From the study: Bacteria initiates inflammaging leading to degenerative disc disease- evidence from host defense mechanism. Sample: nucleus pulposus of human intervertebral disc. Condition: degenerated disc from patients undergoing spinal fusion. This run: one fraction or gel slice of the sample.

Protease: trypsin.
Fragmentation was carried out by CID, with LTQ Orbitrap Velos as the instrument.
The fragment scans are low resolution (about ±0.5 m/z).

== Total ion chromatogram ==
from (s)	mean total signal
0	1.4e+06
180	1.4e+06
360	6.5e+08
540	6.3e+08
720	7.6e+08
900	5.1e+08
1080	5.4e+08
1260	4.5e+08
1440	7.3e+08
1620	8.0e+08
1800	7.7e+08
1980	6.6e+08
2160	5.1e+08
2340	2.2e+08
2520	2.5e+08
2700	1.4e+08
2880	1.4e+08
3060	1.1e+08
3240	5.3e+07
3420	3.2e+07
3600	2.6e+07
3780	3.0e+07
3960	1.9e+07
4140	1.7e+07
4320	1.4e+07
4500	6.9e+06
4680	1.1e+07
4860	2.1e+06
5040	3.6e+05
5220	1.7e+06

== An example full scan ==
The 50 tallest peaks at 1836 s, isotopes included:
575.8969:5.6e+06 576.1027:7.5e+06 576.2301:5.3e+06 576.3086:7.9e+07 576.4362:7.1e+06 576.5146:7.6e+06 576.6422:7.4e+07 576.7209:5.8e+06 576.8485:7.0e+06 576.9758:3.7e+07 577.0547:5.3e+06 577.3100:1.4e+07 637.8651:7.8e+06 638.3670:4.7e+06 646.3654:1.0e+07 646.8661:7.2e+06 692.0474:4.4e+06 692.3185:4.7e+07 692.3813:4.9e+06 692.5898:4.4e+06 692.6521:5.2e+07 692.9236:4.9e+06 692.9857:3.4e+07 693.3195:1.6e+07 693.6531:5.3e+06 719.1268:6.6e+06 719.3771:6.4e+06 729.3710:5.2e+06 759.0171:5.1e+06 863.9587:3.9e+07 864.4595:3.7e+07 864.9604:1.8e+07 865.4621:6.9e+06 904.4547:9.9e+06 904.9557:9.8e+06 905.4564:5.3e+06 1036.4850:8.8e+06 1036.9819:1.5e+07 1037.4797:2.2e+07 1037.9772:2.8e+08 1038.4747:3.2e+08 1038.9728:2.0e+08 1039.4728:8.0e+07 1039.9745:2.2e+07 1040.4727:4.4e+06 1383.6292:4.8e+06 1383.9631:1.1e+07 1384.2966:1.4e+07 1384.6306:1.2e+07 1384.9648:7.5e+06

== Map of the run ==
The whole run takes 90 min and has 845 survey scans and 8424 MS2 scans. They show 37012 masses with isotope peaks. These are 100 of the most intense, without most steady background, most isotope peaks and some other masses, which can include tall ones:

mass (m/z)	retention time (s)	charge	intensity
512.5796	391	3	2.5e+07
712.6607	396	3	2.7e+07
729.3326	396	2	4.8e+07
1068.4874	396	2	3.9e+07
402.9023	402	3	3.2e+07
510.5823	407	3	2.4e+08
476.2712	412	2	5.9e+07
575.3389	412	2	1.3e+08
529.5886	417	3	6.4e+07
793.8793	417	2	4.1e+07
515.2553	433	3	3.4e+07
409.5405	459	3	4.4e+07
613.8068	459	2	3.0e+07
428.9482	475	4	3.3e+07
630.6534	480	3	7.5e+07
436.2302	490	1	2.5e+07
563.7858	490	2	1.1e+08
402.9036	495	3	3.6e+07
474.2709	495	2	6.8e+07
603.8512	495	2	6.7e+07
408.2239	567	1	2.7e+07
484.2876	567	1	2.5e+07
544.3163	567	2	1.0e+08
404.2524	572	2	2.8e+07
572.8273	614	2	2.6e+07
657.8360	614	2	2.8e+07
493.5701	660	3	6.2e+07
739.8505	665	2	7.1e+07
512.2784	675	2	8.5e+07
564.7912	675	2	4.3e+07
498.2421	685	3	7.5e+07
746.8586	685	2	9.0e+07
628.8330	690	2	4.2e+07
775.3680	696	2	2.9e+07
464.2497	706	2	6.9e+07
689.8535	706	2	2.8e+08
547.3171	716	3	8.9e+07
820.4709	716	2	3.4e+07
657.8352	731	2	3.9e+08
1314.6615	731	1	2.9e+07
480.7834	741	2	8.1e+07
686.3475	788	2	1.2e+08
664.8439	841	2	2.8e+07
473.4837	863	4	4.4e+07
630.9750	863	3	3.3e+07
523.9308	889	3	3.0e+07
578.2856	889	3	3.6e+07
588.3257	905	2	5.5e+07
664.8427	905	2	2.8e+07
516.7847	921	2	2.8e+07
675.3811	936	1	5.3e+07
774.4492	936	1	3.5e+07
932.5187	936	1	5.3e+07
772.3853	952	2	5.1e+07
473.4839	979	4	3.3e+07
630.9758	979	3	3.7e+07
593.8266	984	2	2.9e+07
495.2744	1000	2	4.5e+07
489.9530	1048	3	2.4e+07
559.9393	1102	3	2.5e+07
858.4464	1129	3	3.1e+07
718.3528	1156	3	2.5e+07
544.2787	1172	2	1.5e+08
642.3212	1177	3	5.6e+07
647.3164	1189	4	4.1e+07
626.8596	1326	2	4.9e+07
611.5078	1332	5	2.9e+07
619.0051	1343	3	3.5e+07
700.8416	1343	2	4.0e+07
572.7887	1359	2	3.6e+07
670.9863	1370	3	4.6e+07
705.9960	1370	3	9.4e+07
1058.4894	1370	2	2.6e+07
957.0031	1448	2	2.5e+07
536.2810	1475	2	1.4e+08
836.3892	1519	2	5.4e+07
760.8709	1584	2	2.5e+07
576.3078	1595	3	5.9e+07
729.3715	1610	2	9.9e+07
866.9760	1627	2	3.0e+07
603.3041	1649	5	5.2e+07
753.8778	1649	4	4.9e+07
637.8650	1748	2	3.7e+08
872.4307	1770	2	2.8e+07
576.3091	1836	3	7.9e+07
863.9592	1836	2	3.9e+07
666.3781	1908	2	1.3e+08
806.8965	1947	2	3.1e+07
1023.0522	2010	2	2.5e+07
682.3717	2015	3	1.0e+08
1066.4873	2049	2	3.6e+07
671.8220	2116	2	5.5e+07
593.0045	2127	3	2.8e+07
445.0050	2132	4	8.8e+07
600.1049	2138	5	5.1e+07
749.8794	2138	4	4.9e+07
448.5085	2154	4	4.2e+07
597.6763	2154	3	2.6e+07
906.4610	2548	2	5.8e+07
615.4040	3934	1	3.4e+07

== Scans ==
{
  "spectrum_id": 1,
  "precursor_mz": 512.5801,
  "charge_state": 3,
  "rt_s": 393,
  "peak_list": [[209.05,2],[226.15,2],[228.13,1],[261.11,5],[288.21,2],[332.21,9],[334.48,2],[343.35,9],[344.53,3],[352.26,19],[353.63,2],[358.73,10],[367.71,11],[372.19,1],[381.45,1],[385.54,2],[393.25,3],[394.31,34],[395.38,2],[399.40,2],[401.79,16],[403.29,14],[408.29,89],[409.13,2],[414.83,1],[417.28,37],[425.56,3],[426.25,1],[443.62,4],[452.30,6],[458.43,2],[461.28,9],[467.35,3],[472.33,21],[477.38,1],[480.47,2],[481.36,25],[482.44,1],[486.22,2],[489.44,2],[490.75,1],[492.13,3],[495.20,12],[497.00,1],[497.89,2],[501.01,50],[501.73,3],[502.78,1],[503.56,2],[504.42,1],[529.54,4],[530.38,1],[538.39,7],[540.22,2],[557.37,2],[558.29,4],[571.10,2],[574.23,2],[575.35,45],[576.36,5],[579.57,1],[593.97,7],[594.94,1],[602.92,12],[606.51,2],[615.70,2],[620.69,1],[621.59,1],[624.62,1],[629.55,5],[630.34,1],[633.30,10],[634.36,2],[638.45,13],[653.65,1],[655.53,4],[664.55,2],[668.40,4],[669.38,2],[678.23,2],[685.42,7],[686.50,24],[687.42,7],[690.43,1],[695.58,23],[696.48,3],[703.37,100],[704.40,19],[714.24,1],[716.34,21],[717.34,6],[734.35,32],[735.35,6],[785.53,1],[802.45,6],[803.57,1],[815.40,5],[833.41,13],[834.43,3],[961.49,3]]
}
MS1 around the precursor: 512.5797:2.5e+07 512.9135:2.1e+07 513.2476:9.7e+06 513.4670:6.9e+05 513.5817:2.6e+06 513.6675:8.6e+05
Peak assignments:
261.11 y2
332.21 y3
352.26 y6++
358.73 b7-H2O++
367.71 b7++
401.79 y7++
408.29 b8-H2O++
417.28 b8++
452.30 y8++
461.28 y4
472.33 b9-H2O++
481.36 b9++
538.39 b10++
558.29 y5-NH3
575.35 y5
576.36 y5 M+1
602.92 b11++
633.30 b6
634.36 b6 M+1
638.45 b12++
685.42 y6-H2O
686.50 b13-H2O++
695.58 b13++
703.37 y6
704.40 y6 M+1
716.34 b7-H2O
717.34 b7-H2O M+1
734.35 b7
735.35 b7 M+1
802.45 y7
803.57 y7 M+1
815.40 b8-H2O
833.41 b8
834.43 b8 M+1
961.49 b9
Candidate: AHYGGFTVQNEANK
P(correct): 99%
Also possible: nothing close
Protein: Fibrinogen beta chain (FGB, P02675)

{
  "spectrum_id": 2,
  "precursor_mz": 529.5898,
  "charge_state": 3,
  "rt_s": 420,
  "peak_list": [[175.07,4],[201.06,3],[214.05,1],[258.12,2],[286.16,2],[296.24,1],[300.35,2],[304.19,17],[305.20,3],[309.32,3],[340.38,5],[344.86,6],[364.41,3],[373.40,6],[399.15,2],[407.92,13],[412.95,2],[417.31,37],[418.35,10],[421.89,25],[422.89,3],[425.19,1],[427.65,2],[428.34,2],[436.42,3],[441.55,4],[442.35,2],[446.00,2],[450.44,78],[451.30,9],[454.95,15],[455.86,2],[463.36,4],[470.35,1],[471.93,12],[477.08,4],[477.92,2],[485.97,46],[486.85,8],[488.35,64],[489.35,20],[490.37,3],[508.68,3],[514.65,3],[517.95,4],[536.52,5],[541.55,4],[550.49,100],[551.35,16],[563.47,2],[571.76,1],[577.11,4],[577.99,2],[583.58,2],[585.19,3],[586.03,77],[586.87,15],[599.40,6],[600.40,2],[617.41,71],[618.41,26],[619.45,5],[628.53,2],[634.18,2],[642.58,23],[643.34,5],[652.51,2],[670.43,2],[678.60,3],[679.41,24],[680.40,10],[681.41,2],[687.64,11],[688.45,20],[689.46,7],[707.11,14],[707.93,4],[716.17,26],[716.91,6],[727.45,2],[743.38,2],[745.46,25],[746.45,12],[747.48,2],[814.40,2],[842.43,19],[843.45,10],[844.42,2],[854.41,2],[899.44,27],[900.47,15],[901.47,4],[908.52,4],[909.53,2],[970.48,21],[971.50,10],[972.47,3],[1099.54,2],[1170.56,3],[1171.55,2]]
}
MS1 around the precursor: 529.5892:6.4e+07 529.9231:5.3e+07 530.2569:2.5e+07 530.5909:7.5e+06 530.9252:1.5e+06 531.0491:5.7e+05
Peak assignments:
417.31 b3
418.35 b3 M+1
485.97 y8++
488.35 b4
489.35 b4 M+1
550.49 y9++
586.03 y10++
617.41 b5
618.41 b5 M+1
642.58 y11-H2O++
970.48 b8-H2O
971.50 b8-H2O M+1
Candidate: [Acetyl]-ENMAEEELLPLEK
P(correct): 95%
Also possible: nothing close
Protein: tRNA (guanine(27)-N(2))-dimethyltransferase (TRMT1L, Q7Z2T5)

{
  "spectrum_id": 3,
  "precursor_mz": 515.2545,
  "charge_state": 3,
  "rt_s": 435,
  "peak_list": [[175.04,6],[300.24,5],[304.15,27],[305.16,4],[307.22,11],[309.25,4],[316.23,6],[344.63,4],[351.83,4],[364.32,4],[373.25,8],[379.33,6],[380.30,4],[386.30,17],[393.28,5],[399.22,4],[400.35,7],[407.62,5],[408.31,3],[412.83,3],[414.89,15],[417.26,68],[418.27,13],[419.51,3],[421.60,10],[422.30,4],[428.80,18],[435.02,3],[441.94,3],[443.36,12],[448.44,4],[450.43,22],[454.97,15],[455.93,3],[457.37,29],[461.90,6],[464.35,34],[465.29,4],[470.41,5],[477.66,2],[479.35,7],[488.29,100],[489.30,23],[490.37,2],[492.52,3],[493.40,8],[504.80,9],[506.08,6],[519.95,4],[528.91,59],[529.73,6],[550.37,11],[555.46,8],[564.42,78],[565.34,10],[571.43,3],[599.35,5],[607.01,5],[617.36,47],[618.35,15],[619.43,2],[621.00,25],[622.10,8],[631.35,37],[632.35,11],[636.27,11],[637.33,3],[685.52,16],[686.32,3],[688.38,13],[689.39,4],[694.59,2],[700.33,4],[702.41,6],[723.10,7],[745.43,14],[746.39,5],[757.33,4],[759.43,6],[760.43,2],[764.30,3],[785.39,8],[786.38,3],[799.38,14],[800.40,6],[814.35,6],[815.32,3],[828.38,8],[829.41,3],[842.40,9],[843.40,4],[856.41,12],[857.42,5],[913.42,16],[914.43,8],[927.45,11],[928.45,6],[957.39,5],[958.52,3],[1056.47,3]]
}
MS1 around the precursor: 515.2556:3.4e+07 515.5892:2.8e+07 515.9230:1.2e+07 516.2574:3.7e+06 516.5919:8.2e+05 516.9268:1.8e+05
Peak assignments: no ion series assigned
Candidate: unassigned

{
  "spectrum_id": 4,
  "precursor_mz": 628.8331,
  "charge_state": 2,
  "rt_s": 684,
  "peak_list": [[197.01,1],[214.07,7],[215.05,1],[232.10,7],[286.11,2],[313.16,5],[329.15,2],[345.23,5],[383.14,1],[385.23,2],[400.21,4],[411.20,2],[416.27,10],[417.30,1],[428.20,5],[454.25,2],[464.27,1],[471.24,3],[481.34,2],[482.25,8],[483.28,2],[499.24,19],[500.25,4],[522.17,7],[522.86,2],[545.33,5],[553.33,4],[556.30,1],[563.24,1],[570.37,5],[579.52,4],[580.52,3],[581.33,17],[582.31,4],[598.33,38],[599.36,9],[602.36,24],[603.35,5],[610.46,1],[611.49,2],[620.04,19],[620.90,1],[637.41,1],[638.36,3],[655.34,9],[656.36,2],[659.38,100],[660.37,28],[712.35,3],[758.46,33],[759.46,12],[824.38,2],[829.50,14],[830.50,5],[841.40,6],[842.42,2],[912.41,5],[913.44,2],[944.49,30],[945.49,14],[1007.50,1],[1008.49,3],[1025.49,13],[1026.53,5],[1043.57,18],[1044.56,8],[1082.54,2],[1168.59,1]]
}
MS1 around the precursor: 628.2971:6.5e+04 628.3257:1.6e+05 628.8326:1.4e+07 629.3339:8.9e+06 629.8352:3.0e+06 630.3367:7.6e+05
Peak assignments:
232.10 y2
313.16 b3
345.23 y3
400.21 a4
411.20 b4-NH3
416.27 y4
417.30 y4 M+1
428.20 b4
471.24 a5
482.25 b5-NH3
483.28 b5-NH3 M+1
499.24 b5
500.25 b5 M+1
545.33 y5
579.52 y12++
581.33 b6-NH3
582.31 b6-NH3 M+1
598.33 b6
599.36 b6 M+1
602.36 y6
603.35 y6 M+1
620.04 prec-H2O++
638.36 b7-NH3
655.34 b7
656.36 b7 M+1
659.38 y7
660.37 y7 M+1
712.35 b8
758.46 y8
759.46 y8 M+1
829.50 y9
830.50 y9 M+1
841.40 b9
842.42 b9 M+1
912.41 b10
913.44 b10 M+1
944.49 y10
945.49 y10 M+1
1007.50 b11-H2O
1008.49 b11-NH3
1025.49 b11
1043.57 y11
1044.56 y11 M+1
1082.54 b12
Candidate: VNVDAVGGEALGR
P(correct): 99%
Also possible: nothing close
Protein: Hemoglobin subunit delta (HBD, P02042) (or a close relative)

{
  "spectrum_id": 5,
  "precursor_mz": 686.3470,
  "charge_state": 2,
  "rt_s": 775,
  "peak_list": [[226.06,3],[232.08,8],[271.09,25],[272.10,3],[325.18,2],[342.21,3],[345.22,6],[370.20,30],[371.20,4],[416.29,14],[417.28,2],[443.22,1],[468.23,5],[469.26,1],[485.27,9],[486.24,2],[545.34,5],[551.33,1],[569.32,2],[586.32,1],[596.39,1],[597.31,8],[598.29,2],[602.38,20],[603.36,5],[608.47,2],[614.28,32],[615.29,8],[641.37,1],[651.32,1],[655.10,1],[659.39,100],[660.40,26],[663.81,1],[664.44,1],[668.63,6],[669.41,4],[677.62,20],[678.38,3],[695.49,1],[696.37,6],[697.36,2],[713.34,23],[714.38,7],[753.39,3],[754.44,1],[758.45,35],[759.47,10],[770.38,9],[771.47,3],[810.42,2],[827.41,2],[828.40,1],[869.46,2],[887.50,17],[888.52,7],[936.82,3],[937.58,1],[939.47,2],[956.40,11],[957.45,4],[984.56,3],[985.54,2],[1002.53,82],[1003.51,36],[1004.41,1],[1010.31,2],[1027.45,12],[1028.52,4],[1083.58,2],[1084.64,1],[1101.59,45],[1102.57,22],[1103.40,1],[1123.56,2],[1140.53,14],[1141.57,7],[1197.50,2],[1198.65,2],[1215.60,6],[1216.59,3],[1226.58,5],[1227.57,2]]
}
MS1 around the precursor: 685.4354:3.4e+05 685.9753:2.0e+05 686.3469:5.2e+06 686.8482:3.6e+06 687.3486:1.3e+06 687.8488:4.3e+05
Peak assignments:
232.08 y2
271.09 b2
342.21 a3
345.22 y3
370.20 b3
371.20 b3 M+1
416.29 y4
417.28 y4 M+1
468.23 b4-NH3
469.26 b4-NH3 M+1
485.27 b4
486.24 b4 M+1
545.34 y5
597.31 b5-NH3
598.29 b5-NH3 M+1
602.38 y6
603.36 y6 M+1
614.28 b5
615.29 b5 M+1
659.39 y7
660.40 y7 M+1
677.62 prec-H2O++
696.37 b6-NH3
697.36 b6-NH3 M+1
713.34 b6
714.38 b6 M+1
753.39 b7-NH3
754.44 b7-NH3 M+1
758.45 y8
759.47 y8 M+1
770.38 b7
771.47 b7 M+1
827.41 b8
828.40 b8 M+1
869.46 y9-H2O
887.50 y9
888.52 y9 M+1
956.40 b9
957.45 b9 M+1
984.56 y10-H2O
1002.53 y10
1003.51 y10 M+1
1027.45 b10
1028.52 b10 M+1
1083.58 y11-H2O
1084.64 y11-H2O M+1
1101.59 y11
1102.57 y11 M+1
1123.56 b11-NH3
1140.53 b11
1141.57 b11 M+1
1215.60 y12
1216.59 y12 M+1
Candidate: [Carbamidomethyl]-VNVDEVGGEALGR
P(correct): 45%
Also possible: nothing close
Protein: Hemoglobin subunit beta (HBB, P68871) (or a close relative), if the peptide is right

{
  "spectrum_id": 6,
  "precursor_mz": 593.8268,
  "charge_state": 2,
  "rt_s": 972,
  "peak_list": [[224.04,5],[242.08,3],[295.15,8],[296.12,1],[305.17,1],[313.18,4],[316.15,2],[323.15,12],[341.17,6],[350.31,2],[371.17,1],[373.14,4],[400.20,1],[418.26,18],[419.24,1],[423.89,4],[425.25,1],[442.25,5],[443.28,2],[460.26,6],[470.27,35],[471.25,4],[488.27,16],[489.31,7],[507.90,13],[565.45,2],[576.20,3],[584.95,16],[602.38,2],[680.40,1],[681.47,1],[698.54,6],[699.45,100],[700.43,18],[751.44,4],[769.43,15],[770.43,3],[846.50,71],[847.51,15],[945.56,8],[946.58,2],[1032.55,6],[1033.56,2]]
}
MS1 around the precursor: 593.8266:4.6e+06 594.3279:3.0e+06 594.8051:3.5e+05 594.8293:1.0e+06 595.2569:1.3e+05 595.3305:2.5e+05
Peak assignments:
224.04 b3-H2O
242.08 b3
313.18 a4
323.15 b4-H2O
341.17 b4
350.31 y7++
418.26 y4
419.24 y4 M+1
423.89 y8++
460.26 a5
470.27 b5-H2O
488.27 b5
489.31 y5
507.90 y10-H2O++
584.95 prec-H2O++
680.40 b7-H2O
698.54 b7
699.45 y7
700.43 y7 M+1
751.44 b8-H2O
769.43 b8
770.43 b8 M+1
846.50 y8
847.51 y8 M+1
945.56 y9
946.58 y9 M+1
1032.55 y10
1033.56 y10 M+1
Candidate: GPSVFPLAPSSK
P(correct): 99%
Also possible: nothing close
Protein: Immunoglobulin gamma-1 heavy chain (P0DOX5) (or a close relative)

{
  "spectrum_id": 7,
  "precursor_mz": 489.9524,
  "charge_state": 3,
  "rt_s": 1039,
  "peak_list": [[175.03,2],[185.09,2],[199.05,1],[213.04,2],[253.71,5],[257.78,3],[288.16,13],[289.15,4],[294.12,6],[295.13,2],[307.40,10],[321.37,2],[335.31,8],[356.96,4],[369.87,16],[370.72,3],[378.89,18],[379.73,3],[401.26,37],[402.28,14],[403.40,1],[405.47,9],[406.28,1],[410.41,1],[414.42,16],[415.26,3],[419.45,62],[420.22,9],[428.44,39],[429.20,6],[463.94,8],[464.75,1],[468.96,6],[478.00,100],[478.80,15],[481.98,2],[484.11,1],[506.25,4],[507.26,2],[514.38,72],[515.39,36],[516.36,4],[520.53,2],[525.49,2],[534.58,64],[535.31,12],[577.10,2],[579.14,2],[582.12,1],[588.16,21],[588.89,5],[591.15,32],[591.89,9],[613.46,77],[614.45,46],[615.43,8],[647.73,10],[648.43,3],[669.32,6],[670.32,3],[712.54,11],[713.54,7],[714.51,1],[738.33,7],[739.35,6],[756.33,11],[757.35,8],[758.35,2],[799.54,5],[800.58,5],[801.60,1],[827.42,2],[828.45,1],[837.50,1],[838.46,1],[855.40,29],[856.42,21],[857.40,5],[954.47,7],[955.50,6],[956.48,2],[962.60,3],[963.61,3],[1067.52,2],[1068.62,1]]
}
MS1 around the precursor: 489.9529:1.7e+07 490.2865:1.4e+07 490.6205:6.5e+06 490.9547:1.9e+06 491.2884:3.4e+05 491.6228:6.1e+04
Peak assignments:
253.71 b4++
257.78 y4++
288.16 y2
294.12 b2
307.40 y5++
335.31 b5++
369.87 b6-H2O++
378.89 b6++
401.26 y3
402.28 y3 M+1
419.45 b7-H2O++
428.44 b7++
478.00 b8++
481.98 y8++
506.25 b4
514.38 y4
534.58 b9++
588.16 y10++
591.15 b10++
613.46 y5
669.32 b5
670.32 b5 M+1
712.54 y6
738.33 b6-H2O
756.33 b6
799.54 y7
855.40 b7
954.47 b8
962.60 y8
1067.52 b9
1068.62 b9 M+1
Candidate: RHPDYSVVLLLR
P(correct): 99%
Also possible: nothing close
Protein: Albumin (ALB, P02768)

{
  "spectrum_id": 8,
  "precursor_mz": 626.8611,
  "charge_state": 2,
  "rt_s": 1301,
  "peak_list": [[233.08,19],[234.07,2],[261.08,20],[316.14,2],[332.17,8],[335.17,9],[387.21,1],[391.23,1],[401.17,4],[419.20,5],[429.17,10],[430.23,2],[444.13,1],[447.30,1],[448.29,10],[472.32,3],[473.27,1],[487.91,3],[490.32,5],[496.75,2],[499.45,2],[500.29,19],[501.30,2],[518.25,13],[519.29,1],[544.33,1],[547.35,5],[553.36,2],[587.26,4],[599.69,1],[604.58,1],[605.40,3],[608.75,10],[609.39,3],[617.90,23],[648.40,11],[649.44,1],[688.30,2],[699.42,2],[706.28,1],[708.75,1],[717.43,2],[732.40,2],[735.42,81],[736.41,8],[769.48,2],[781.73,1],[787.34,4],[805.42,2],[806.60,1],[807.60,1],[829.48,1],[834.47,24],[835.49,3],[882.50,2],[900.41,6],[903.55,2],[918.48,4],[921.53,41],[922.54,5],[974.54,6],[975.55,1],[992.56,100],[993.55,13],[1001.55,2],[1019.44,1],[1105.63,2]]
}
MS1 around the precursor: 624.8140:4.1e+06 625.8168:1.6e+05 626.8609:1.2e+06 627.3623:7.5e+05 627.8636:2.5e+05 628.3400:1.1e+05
Peak assignments:
233.08 a2
261.08 b2
332.17 b3
335.17 y3
401.17 b4-H2O
419.20 b4
448.29 y4
487.91 y10-H2O++
490.32 a5
496.75 y10++
500.29 b5-H2O
501.30 b5-H2O M+1
518.25 b5
519.29 b5 M+1
547.35 y5
587.26 b6-H2O
605.40 b6
617.90 prec-H2O++
648.40 y6
649.44 y6 M+1
735.42 y7
736.41 y7 M+1
787.34 b8-H2O
805.42 b8
806.60 b8 M+1
834.47 y8
835.49 y8 M+1
900.41 b9-H2O
918.48 b9
921.53 y9
922.54 y9 M+1
974.54 y10-H2O
992.56 y10
993.55 y10 M+1
1001.55 b10-H2O
Candidate: FLASVSTVLTSK
P(correct): 99%
Also possible: nothing close
Protein: Hemoglobin subunit alpha (HBA1, P69905) (or a close relative)

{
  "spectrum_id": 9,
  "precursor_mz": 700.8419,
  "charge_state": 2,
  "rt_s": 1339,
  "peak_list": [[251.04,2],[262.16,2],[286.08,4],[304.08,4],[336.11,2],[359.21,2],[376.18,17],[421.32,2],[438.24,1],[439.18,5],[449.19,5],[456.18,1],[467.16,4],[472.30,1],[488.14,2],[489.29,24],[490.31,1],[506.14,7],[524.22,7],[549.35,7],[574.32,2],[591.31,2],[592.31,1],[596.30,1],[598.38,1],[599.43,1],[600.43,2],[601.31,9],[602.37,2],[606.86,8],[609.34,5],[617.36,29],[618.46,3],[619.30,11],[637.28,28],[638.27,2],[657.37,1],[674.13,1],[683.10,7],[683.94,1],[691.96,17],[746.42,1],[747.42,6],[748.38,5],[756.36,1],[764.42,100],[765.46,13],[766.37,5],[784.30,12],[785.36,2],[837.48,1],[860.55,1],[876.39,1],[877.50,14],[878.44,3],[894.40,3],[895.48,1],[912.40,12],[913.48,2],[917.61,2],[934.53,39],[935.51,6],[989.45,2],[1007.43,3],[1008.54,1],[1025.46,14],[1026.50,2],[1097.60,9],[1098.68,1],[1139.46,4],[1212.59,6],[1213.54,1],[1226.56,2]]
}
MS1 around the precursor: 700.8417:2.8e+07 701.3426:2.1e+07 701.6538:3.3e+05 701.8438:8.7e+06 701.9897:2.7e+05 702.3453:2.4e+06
Peak assignments:
262.16 y2
286.08 b3-H2O
304.08 b3
376.18 y3
439.18 a4
449.19 b4-H2O
467.16 b4
489.29 y4
490.31 y4 M+1
506.14 b5-H2O
524.22 b5
549.35 y9++
606.86 y10++
609.34 a6
617.36 y5
618.46 y5 M+1
619.30 b6-H2O
637.28 b6
638.27 b6 M+1
691.96 prec-H2O++
747.42 y6-NH3
764.42 y6
765.46 y6 M+1
784.30 b7
785.36 b7 M+1
877.50 y7
878.44 y7 M+1
894.40 b8-H2O
912.40 b8
913.48 b8 M+1
934.53 y8
935.51 y8 M+1
1007.43 b9-H2O
1025.46 b9
1026.50 b9 M+1
1097.60 y9
1098.68 y9 M+1
1139.46 b10
1212.59 y10
1213.54 y10 M+1
1226.56 b11
Candidate: STDYGIFQINSR
P(correct): 99%
Also possible: nothing close
Protein: Lysozyme C (LYZ, P61626)

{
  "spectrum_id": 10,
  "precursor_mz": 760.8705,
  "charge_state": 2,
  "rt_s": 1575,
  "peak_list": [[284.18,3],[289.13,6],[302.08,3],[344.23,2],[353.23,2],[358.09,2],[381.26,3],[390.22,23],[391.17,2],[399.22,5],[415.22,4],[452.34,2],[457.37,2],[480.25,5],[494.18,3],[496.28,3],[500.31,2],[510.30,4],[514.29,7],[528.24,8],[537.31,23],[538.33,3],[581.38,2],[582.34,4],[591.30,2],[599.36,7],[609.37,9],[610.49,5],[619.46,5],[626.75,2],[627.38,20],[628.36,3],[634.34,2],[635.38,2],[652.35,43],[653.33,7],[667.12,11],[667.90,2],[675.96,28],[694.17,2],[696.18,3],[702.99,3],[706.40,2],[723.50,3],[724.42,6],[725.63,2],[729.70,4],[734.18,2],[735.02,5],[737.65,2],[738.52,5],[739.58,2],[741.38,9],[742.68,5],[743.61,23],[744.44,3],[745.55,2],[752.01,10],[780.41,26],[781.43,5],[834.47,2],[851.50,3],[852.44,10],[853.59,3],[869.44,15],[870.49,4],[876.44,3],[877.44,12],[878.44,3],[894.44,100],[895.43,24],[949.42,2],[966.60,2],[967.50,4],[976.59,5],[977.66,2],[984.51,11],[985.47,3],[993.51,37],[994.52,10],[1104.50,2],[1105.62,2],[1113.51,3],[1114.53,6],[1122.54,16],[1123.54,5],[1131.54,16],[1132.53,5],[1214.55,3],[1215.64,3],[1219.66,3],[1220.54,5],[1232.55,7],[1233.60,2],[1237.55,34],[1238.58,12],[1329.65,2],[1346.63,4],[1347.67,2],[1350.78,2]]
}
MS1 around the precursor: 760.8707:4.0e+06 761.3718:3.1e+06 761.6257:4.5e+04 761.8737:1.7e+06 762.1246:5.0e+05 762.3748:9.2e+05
Peak assignments:
284.18 b3
289.13 y2
381.26 b4-H2O
390.22 y3
391.17 y3 M+1
399.22 b4
510.30 b5-H2O
528.24 b5
537.31 y4
538.33 y4 M+1
599.36 a6
609.37 b6-H2O
610.49 b6-H2O M+1
627.38 b6
628.36 b6 M+1
652.35 y5
653.33 y5 M+1
675.96 y11++
724.42 b7-NH3
741.38 b7
752.01 prec-H2O++
780.41 y6
781.43 y6 M+1
851.50 b8-H2O
852.44 b8-NH3
853.59 b8-NH3 M+1
869.44 b8
870.49 b8 M+1
876.44 y7-H2O
877.44 y7-NH3
878.44 y7-NH3 M+1
894.44 y7
895.43 y7 M+1
967.50 b9-NH3
984.51 b9
985.47 b9 M+1
993.51 y8
994.52 y8 M+1
1104.50 y9-H2O
1113.51 b10-H2O
1114.53 b10-NH3
1122.54 y9
1123.54 y9 M+1
1131.54 b10
1132.53 b10 M+1
1214.55 b11-H2O
1215.64 b11-NH3
1219.66 y10-H2O
1220.54 y10-NH3
1232.55 b11
1233.60 b11 M+1
1237.55 y10
1238.58 y10 M+1
1329.65 b12-NH3
1346.63 b12
1347.67 b12 M+1
Candidate: GLIDEVNQDFTNR
P(correct): 99%
Also possible: nothing close
Protein: Fibrinogen alpha chain (FGA, P02671)

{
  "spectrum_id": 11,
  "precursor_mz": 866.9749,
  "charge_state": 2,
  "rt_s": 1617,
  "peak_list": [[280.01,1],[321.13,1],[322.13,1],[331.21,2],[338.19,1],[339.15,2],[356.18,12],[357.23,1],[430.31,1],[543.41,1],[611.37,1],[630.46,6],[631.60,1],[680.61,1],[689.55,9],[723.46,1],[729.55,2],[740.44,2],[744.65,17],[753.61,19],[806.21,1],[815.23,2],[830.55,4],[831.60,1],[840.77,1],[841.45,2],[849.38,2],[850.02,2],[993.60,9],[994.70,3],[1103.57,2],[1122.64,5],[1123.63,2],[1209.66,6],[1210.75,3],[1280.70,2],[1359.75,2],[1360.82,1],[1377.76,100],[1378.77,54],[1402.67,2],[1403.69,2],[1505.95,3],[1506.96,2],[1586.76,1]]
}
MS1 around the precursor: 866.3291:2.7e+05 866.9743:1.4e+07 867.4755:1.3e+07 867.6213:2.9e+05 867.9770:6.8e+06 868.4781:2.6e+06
Peak assignments:
331.21 y3
338.19 b3-H2O
339.15 b3-NH3
356.18 b3
357.23 b3 M+1
430.31 y4
543.41 y5
630.46 y6
631.60 y6 M+1
689.55 y13++
729.55 y7
740.44 b7
744.65 y14-H2O++
753.61 y14++
830.55 y8
831.60 y8 M+1
993.60 y9
994.70 y9 M+1
1103.57 b10
1122.64 y10
1123.63 y10 M+1
1209.66 y11
1210.75 y11 M+1
1359.75 y13-H2O
1377.76 y13
1378.77 y13 M+1
1402.67 b13
1403.69 b13 M+1
1505.95 y14
1506.96 y14 M+1
Candidate: NLQPASEYTVSLVAIK
P(correct): 99%
Also possible: nothing close
Protein: Fibronectin (FN1, P02751)

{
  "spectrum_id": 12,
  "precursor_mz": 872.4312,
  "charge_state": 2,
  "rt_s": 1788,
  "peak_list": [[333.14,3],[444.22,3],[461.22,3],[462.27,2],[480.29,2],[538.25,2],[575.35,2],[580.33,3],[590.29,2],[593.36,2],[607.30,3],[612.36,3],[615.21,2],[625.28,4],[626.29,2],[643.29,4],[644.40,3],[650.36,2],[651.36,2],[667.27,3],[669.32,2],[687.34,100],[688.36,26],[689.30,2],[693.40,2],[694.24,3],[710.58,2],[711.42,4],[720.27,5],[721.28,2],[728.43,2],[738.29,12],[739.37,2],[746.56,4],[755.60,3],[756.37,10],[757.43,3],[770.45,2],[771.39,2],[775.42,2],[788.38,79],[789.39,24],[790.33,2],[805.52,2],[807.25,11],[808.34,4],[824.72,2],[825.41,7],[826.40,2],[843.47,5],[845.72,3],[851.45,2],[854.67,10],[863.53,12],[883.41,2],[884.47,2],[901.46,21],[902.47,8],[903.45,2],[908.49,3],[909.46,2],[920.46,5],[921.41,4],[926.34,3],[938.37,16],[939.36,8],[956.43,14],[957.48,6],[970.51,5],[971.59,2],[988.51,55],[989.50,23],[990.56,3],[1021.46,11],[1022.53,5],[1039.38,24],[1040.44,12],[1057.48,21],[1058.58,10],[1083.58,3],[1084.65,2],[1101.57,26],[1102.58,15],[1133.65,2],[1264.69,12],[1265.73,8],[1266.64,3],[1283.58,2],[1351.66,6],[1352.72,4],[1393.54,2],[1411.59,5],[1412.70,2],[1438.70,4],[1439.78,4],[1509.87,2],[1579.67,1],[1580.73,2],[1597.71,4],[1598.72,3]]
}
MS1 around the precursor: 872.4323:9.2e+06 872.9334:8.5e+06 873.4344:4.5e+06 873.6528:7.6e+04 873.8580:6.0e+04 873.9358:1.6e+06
Peak assignments:
333.14 y2
444.22 y3-NH3
461.22 y3
590.29 y4
615.21 a6
625.28 b6-H2O
626.29 b6-H2O M+1
643.29 b6
687.34 y5
688.36 y5 M+1
738.29 b7-H2O
739.37 b7-H2O M+1
756.37 b7
757.43 b7 M+1
788.38 y6
789.39 y6 M+1
825.41 b8-H2O
826.40 b8-H2O M+1
843.47 b8
863.53 prec-H2O++
883.41 y7-H2O
901.46 y7
902.47 y7 M+1
938.37 b9-H2O
939.36 b9-H2O M+1
956.43 b9
957.48 b9 M+1
970.51 y8-H2O
971.59 y8-H2O M+1
988.51 y8
989.50 y8 M+1
1039.38 b10-H2O
1040.44 b10-H2O M+1
1057.48 b10
1058.58 b10 M+1
1083.58 y9-H2O
1101.57 y9
1102.58 y9 M+1
1264.69 y10
1265.73 y10 M+1
1283.58 b12
1351.66 y11
1352.72 y11 M+1
1411.59 b13
1412.70 b13 M+1
1438.70 y12
1439.78 y12 M+1
1597.71 b14
1598.72 b14 M+1
Candidate: YAASSYLSLTPEQWK
P(correct): 99%
Also possible: nothing close
Protein: Immunoglobulin lambda-1 light chain (P0DOX8) (or a close relative)

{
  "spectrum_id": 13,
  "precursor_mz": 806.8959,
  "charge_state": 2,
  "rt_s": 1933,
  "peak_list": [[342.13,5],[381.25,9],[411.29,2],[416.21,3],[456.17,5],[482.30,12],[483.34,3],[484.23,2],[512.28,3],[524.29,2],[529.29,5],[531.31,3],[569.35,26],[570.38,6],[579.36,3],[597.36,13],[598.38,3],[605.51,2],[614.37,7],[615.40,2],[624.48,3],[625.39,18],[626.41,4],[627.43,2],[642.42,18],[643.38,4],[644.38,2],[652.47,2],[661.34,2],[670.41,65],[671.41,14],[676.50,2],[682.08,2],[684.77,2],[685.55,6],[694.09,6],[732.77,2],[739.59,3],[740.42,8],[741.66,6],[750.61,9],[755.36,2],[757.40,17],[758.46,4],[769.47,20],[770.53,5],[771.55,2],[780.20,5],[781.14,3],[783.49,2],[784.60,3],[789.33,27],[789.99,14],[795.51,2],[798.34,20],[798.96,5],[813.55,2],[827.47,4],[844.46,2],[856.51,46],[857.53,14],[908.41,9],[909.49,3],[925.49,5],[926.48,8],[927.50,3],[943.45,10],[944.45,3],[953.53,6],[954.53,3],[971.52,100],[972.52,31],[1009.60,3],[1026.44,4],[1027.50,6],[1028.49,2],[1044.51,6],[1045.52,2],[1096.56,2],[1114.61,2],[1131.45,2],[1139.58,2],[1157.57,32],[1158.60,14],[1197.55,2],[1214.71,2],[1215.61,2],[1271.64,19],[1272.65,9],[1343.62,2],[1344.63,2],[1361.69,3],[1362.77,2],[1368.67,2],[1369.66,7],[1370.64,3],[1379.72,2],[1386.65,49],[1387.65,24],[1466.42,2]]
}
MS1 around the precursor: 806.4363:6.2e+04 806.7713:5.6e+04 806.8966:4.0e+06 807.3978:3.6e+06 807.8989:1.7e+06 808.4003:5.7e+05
Peak assignments:
381.25 y3
482.30 y4
483.34 y4 M+1
569.35 y5
570.38 y5 M+1
579.36 y10++
614.37 a5
624.48 b5-H2O
625.39 b5-NH3
626.41 b5-NH3 M+1
642.42 b5
643.38 b5 M+1
652.47 y6-H2O
670.41 y6
671.41 y6 M+1
740.42 b6-NH3
750.61 y13++
757.40 b6
758.46 b6 M+1
769.47 y7
770.53 y7 M+1
827.47 b7-NH3
844.46 b7
856.51 y8
857.53 y8 M+1
925.49 b8-H2O
926.48 b8-NH3
927.50 b8-NH3 M+1
943.45 b8
944.45 b8 M+1
953.53 y9-H2O
971.52 y9
972.52 y9 M+1
1026.44 b9-H2O
1027.50 b9-NH3
1028.49 b9-NH3 M+1
1044.51 b9
1045.52 b9 M+1
1139.58 y10-H2O
1157.57 y10
1158.60 y10 M+1
1214.71 b11-H2O
1271.64 y11
1272.65 y11 M+1
1361.69 b12-H2O
1368.67 y12-H2O
1369.66 y12-NH3
1370.64 y12-NH3 M+1
1379.72 b12
1386.65 y12
1387.65 y12 M+1
Candidate: LLDNWDSVTSTFSK
P(correct): 99%
Also possible: nothing close
Protein: Apolipoprotein A-I (APOA1, P02647)

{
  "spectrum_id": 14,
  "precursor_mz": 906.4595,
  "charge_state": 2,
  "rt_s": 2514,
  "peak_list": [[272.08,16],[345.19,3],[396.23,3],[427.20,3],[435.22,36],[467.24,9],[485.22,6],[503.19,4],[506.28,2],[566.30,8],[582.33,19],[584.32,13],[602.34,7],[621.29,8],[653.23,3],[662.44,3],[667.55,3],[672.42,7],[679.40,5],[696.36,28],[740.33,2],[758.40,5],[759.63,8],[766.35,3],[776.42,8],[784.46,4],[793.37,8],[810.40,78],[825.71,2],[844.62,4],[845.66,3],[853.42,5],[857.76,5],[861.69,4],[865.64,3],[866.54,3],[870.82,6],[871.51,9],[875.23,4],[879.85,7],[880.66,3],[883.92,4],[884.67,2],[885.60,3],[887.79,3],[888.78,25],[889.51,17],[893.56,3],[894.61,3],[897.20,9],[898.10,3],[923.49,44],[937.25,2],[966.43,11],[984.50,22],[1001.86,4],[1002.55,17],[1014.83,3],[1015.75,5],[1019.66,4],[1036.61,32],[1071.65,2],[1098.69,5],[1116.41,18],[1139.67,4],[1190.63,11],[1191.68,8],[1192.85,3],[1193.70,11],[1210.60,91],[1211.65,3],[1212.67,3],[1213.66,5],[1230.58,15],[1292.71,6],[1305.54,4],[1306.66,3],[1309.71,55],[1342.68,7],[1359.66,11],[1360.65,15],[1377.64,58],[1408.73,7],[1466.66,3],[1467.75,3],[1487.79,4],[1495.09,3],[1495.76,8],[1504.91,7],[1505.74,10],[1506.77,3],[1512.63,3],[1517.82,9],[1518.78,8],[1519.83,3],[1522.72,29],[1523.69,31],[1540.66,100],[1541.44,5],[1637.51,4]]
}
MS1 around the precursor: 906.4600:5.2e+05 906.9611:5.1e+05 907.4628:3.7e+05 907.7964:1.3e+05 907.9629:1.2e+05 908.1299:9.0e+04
Peak assignments:
272.08 y2
435.22 y3
485.22 b6-H2O
503.19 b6
582.33 y4
584.32 b7-H2O
602.34 b7
679.40 y5-NH3
696.36 y5
758.40 b8-H2O
776.42 b8
793.37 y6-NH3
810.40 y6
871.51 b9-H2O
889.51 b9
923.49 y7
984.50 b10-H2O
1002.55 b10
1036.61 y8
1210.60 y9
1211.65 y9 M+1
1212.67 b12-H2O
1213.66 b12-NH3
1230.58 b12
1292.71 y10-NH3
1309.71 y10
1359.66 b13-H2O
1360.65 b13-NH3
1377.64 b13
1408.73 y11
1495.76 y12
1522.72 b14-H2O
1523.69 b14-NH3
1540.66 b14
Candidate: SGTASVVC[Propionamide]LLNNFYPR
P(correct): 90%
Also possible: nothing close
Protein: Immunoglobulin kappa light chain (P0DOX7) (or a close relative)

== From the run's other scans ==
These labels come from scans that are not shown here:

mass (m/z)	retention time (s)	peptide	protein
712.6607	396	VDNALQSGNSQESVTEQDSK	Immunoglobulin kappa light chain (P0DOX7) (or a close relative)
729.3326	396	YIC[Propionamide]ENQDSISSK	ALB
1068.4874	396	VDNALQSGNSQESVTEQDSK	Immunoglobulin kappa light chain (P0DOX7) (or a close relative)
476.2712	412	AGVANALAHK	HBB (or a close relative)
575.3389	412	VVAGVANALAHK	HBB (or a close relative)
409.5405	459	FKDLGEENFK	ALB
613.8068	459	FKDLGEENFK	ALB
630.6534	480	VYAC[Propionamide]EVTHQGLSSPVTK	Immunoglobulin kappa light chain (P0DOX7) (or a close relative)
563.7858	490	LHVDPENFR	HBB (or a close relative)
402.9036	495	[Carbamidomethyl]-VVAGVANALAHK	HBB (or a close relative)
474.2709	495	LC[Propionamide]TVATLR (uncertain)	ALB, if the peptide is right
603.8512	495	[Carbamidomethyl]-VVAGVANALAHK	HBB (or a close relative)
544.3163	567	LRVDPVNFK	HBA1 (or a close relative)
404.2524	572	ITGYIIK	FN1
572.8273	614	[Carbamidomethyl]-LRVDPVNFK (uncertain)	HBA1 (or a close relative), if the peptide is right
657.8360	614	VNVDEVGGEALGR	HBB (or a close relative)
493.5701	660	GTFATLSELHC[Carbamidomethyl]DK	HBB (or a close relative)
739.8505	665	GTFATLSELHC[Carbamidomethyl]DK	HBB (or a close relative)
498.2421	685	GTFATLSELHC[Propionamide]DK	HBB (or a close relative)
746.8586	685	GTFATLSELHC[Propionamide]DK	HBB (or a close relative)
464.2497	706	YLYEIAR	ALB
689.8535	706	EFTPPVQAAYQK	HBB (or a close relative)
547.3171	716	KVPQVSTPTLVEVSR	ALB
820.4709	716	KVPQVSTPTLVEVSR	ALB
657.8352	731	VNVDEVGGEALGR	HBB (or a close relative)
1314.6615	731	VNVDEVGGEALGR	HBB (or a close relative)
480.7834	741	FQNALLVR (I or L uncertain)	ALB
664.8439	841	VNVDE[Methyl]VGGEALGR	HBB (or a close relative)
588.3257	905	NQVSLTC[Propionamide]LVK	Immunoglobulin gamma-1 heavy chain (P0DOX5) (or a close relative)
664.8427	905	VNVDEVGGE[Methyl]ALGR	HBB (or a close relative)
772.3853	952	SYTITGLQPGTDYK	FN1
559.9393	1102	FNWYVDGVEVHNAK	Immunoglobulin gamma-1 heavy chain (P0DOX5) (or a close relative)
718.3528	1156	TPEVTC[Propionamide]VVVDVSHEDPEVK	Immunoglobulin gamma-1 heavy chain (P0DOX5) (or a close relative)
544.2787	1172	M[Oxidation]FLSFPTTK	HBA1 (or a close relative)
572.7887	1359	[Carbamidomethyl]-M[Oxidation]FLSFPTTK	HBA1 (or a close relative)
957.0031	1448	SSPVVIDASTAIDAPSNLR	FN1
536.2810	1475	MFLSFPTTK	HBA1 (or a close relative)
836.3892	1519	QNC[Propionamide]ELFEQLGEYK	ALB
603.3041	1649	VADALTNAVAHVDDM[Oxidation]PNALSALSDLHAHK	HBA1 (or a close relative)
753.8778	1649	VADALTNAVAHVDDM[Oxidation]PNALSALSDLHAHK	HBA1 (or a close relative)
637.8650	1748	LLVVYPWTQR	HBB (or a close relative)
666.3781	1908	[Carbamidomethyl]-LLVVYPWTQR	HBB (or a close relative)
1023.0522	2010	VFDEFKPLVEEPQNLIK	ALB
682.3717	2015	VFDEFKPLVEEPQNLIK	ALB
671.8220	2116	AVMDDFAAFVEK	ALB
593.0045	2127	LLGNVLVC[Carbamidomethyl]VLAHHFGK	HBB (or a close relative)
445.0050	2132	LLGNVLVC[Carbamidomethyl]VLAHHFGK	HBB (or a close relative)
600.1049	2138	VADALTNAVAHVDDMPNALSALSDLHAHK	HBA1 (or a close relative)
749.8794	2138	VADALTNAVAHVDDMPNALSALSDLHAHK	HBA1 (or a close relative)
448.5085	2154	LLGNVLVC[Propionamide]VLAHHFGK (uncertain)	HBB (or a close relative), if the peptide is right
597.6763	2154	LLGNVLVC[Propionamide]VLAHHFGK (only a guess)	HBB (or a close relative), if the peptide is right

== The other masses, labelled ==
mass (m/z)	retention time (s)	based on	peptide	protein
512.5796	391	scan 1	AHYGGFTVQNEANK	FGB
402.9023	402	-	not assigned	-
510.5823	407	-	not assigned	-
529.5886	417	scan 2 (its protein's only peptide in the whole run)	[Acetyl]-ENMAEEELLPLEK	TRMT1L (rests on one peptide)
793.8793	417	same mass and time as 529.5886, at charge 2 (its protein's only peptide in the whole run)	[Acetyl]-ENMAEEELLPLEK	TRMT1L (rests on one peptide)
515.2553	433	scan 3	not assigned	-
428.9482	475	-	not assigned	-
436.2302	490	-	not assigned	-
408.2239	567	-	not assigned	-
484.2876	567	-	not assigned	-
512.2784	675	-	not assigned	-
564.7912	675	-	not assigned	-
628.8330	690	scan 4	VNVDAVGGEALGR	HBD (or a close relative)
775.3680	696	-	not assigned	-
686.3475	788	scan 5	[Carbamidomethyl]-VNVDEVGGEALGR (only a guess)	HBB (or a close relative), if the peptide is right
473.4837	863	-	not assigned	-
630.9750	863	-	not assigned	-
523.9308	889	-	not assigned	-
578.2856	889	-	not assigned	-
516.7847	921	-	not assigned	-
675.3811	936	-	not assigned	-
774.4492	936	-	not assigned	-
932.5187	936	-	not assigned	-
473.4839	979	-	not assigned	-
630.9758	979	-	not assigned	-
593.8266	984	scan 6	GPSVFPLAPSSK	Immunoglobulin gamma-1 heavy chain (P0DOX5) (or a close relative)
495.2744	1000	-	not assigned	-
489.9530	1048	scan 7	RHPDYSVVLLLR	ALB
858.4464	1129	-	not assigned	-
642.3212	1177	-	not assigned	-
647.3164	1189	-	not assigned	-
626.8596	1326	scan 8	FLASVSTVLTSK	HBA1 (or a close relative)
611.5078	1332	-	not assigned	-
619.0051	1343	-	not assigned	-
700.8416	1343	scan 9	STDYGIFQINSR	LYZ
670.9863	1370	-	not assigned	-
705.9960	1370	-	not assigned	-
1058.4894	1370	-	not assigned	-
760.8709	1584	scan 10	GLIDEVNQDFTNR	FGA
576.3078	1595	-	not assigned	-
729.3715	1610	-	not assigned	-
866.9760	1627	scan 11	NLQPASEYTVSLVAIK	FN1
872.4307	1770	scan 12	YAASSYLSLTPEQWK	Immunoglobulin lambda-1 light chain (P0DOX8) (or a close relative)
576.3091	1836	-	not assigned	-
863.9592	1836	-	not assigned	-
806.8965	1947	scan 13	LLDNWDSVTSTFSK	APOA1
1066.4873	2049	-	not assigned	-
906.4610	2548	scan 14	SGTASVVC[Propionamide]LLNNFYPR	Immunoglobulin kappa light chain (P0DOX7) (or a close relative)
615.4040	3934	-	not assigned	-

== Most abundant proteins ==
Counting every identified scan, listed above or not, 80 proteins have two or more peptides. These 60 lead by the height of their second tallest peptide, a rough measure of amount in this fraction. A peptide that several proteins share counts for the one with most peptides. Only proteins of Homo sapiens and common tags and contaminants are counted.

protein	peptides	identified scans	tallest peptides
Hemoglobin subunit beta (HBB, P68871)	25	835	3.9e+08 3.7e+08 2.8e+08
Hemoglobin subunit alpha (HBA1, P69905)	19	636	2.0e+08 1.5e+08 1.3e+08
Albumin (ALB, P02768)	35	592	1.0e+08 1.0e+08 8.9e+07
Immunoglobulin kappa light chain (P0DOX7)	9	152	7.5e+07 5.8e+07 4.6e+07
Immunoglobulin gamma-1 heavy chain (P0DOX5) (or a close relative)	13	77	5.5e+07 3.7e+07 2.9e+07
Fibronectin (FN1, P02751)	52	342	5.1e+07 3.0e+07 2.8e+07
Apolipoprotein A-I (APOA1, P02647)	14	58	3.1e+07 2.4e+07 1.7e+07
Fibrinogen beta chain (FGB, P02675)	19	89	2.5e+07 2.0e+07 2.0e+07
Hemoglobin subunit delta (HBD, P02042)	6	33	4.2e+07 1.8e+07 1.4e+07
Fibrinogen gamma chain (FGG, P02679)	10	41	1.9e+07 1.6e+07 1.4e+07
Proteoglycan 4 (PRG4, Q92954)	14	70	1.7e+07 1.5e+07 1.4e+07
Carbonic anhydrase 1 (CA1, P00915)	10	46	1.7e+07 1.5e+07 1.5e+07
Cartilage oligomeric matrix protein (COMP, P49747)	7	25	1.9e+07 1.3e+07 1.2e+07
Peroxiredoxin-2 (PRDX2, P32119)	7	30	1.3e+07 1.2e+07 8.0e+06
Fibrinogen alpha chain (FGA, P02671)	7	20	2.5e+07 1.0e+07 8.3e+06
Chondroadherin (CHAD, O15335)	10	54	8.8e+06 8.7e+06 8.0e+06
Serum amyloid P-component (APCS, P02743)	5	11	9.1e+06 8.1e+06 7.1e+06
Clusterin (CLU, P10909)	4	16	1.4e+07 8.0e+06 6.3e+06
Hyaluronan and proteoglycan link protein 1 (HAPLN1, P10915)	7	23	8.7e+06 7.8e+06 7.7e+06
Alpha-1-antitrypsin (SERPINA1, P01009)	8	28	8.6e+06 5.9e+06 5.7e+06
Immunoglobulin heavy constant gamma 2 (IGHG2, P01859)	2	8	2.2e+07 5.6e+06
Haptoglobin (HP, P00738)	7	17	1.3e+07 5.3e+06 4.3e+06
Lysozyme C (LYZ, P61626)	3	15	4.0e+07 5.2e+06 2.4e+06
Glyceraldehyde-3-phosphate dehydrogenase (GAPDH, P04406)	7	25	5.2e+06 5.1e+06 4.7e+06
Collagen alpha-1(VI) chain (COL6A1, P12109)	4	12	5.3e+06 5.1e+06 4.9e+06
Actin, cytoplasmic 2 (ACTG1, P63261) (or a close relative)	5	12	5.4e+06 4.9e+06 3.8e+06
Prolargin (PRELP, P51888)	6	12	7.4e+06 4.8e+06 4.2e+06
Immunoglobulin heavy constant alpha 1 (IGHA1, P01876)	6	17	6.8e+06 4.7e+06 4.3e+06
Carbonic anhydrase 2 (CA2, P00918)	4	11	6.5e+06 4.7e+06 3.0e+06
Lactadherin (MFGE8, Q08431)	6	12	5.5e+06 4.5e+06 2.6e+06
Complement C3 (C3, P01024)	17	67	5.2e+06 4.4e+06 4.0e+06
Vitronectin (VTN, P04004)	6	17	9.0e+06 4.4e+06 3.9e+06
Hemopexin (HPX, P02790)	4	7	5.0e+06 4.3e+06 4.0e+06
Immunoglobulin kappa variable 3-20 (IGKV3-20, P01619)	2	6	5.3e+06 4.3e+06
Mimecan (OGN, P20774)	9	41	7.2e+06 4.1e+06 3.5e+06
Cartilage intermediate layer protein 1 (CILP, O75339)	4	15	4.4e+06 3.7e+06 2.8e+06
Immunoglobulin heavy constant gamma 3 (IGHG3, P01860) (or a close relative)	3	10	1.5e+07 3.7e+06 3.6e+06
Complement C1q subcomponent subunit B (C1QB, P02746)	4	10	4.2e+06 3.5e+06 6.4e+04
Collagen alpha-3(VI) chain (COL6A3, P12111)	24	73	3.5e+06 3.4e+06 3.3e+06
Collagen alpha-1(II) chain (COL2A1, P02458)	2	2	3.5e+06 3.4e+06
Decorin (DCN, P07585)	3	13	5.7e+06 3.3e+06 3.2e+06
Aggrecan core protein (ACAN, P16112)	3	4	3.8e+06 3.2e+06 2.2e+06
Fibromodulin (FMOD, Q06828)	3	4	4.0e+06 2.9e+06 2.1e+06
Lumican (LUM, P51884)	4	32	3.8e+06 2.8e+06 1.6e+06
Keratin, type II cytoskeletal 1 (KRT1, P04264), a common contaminant	4	8	5.3e+06 2.8e+06 1.4e+06
Complement C1q subcomponent subunit A (C1QA, P02745)	4	10	2.8e+06 2.7e+06 1.5e+06
Serine protease HTRA1 (HTRA1, Q92743)	4	9	4.0e+06 2.7e+06 1.4e+06
Flavin reductase (NADPH) (BLVRB, P30043)	2	6	3.4e+06 2.7e+06
Annexin A5 (ANXA5, P08758)	9	18	4.2e+06 2.6e+06 2.1e+06
Biglycan (BGN, P21810)	7	24	1.5e+07 2.5e+06 2.3e+06
Annexin A2 (ANXA2, P07355)	4	13	2.7e+06 2.2e+06 1.0e+06
Histone H4 (H4C1, P62805)	2	3	2.8e+06 2.2e+06
Hemoglobin subunit alpha (HBA, P01966, Bos taurus), a common contaminant	2	18	2.4e+08 2.1e+06
Serum amyloid A-4 protein (SAA4, P35542)	2	4	2.4e+06 2.1e+06
Serotransferrin (TF, P02787)	6	17	3.6e+06 2.0e+06 1.7e+06
Transforming growth factor-beta-induced protein ig-h3 (TGFBI, Q15582)	5	13	1.9e+06 1.9e+06 3.6e+05
Transthyretin (TTR, P02766)	3	9	2.4e+06 1.9e+06 6.9e+05
Inter-alpha-trypsin inhibitor heavy chain H2 (ITIH2, P19823)	4	8	3.1e+06 1.8e+06 1.5e+06
Collagen alpha-2(XI) chain (COL11A2, P13942)	2	4	1.9e+06 1.8e+06
Alpha-1-antichymotrypsin (SERPINA3, P01011)	3	5	1.9e+06 1.7e+06 7.8e+04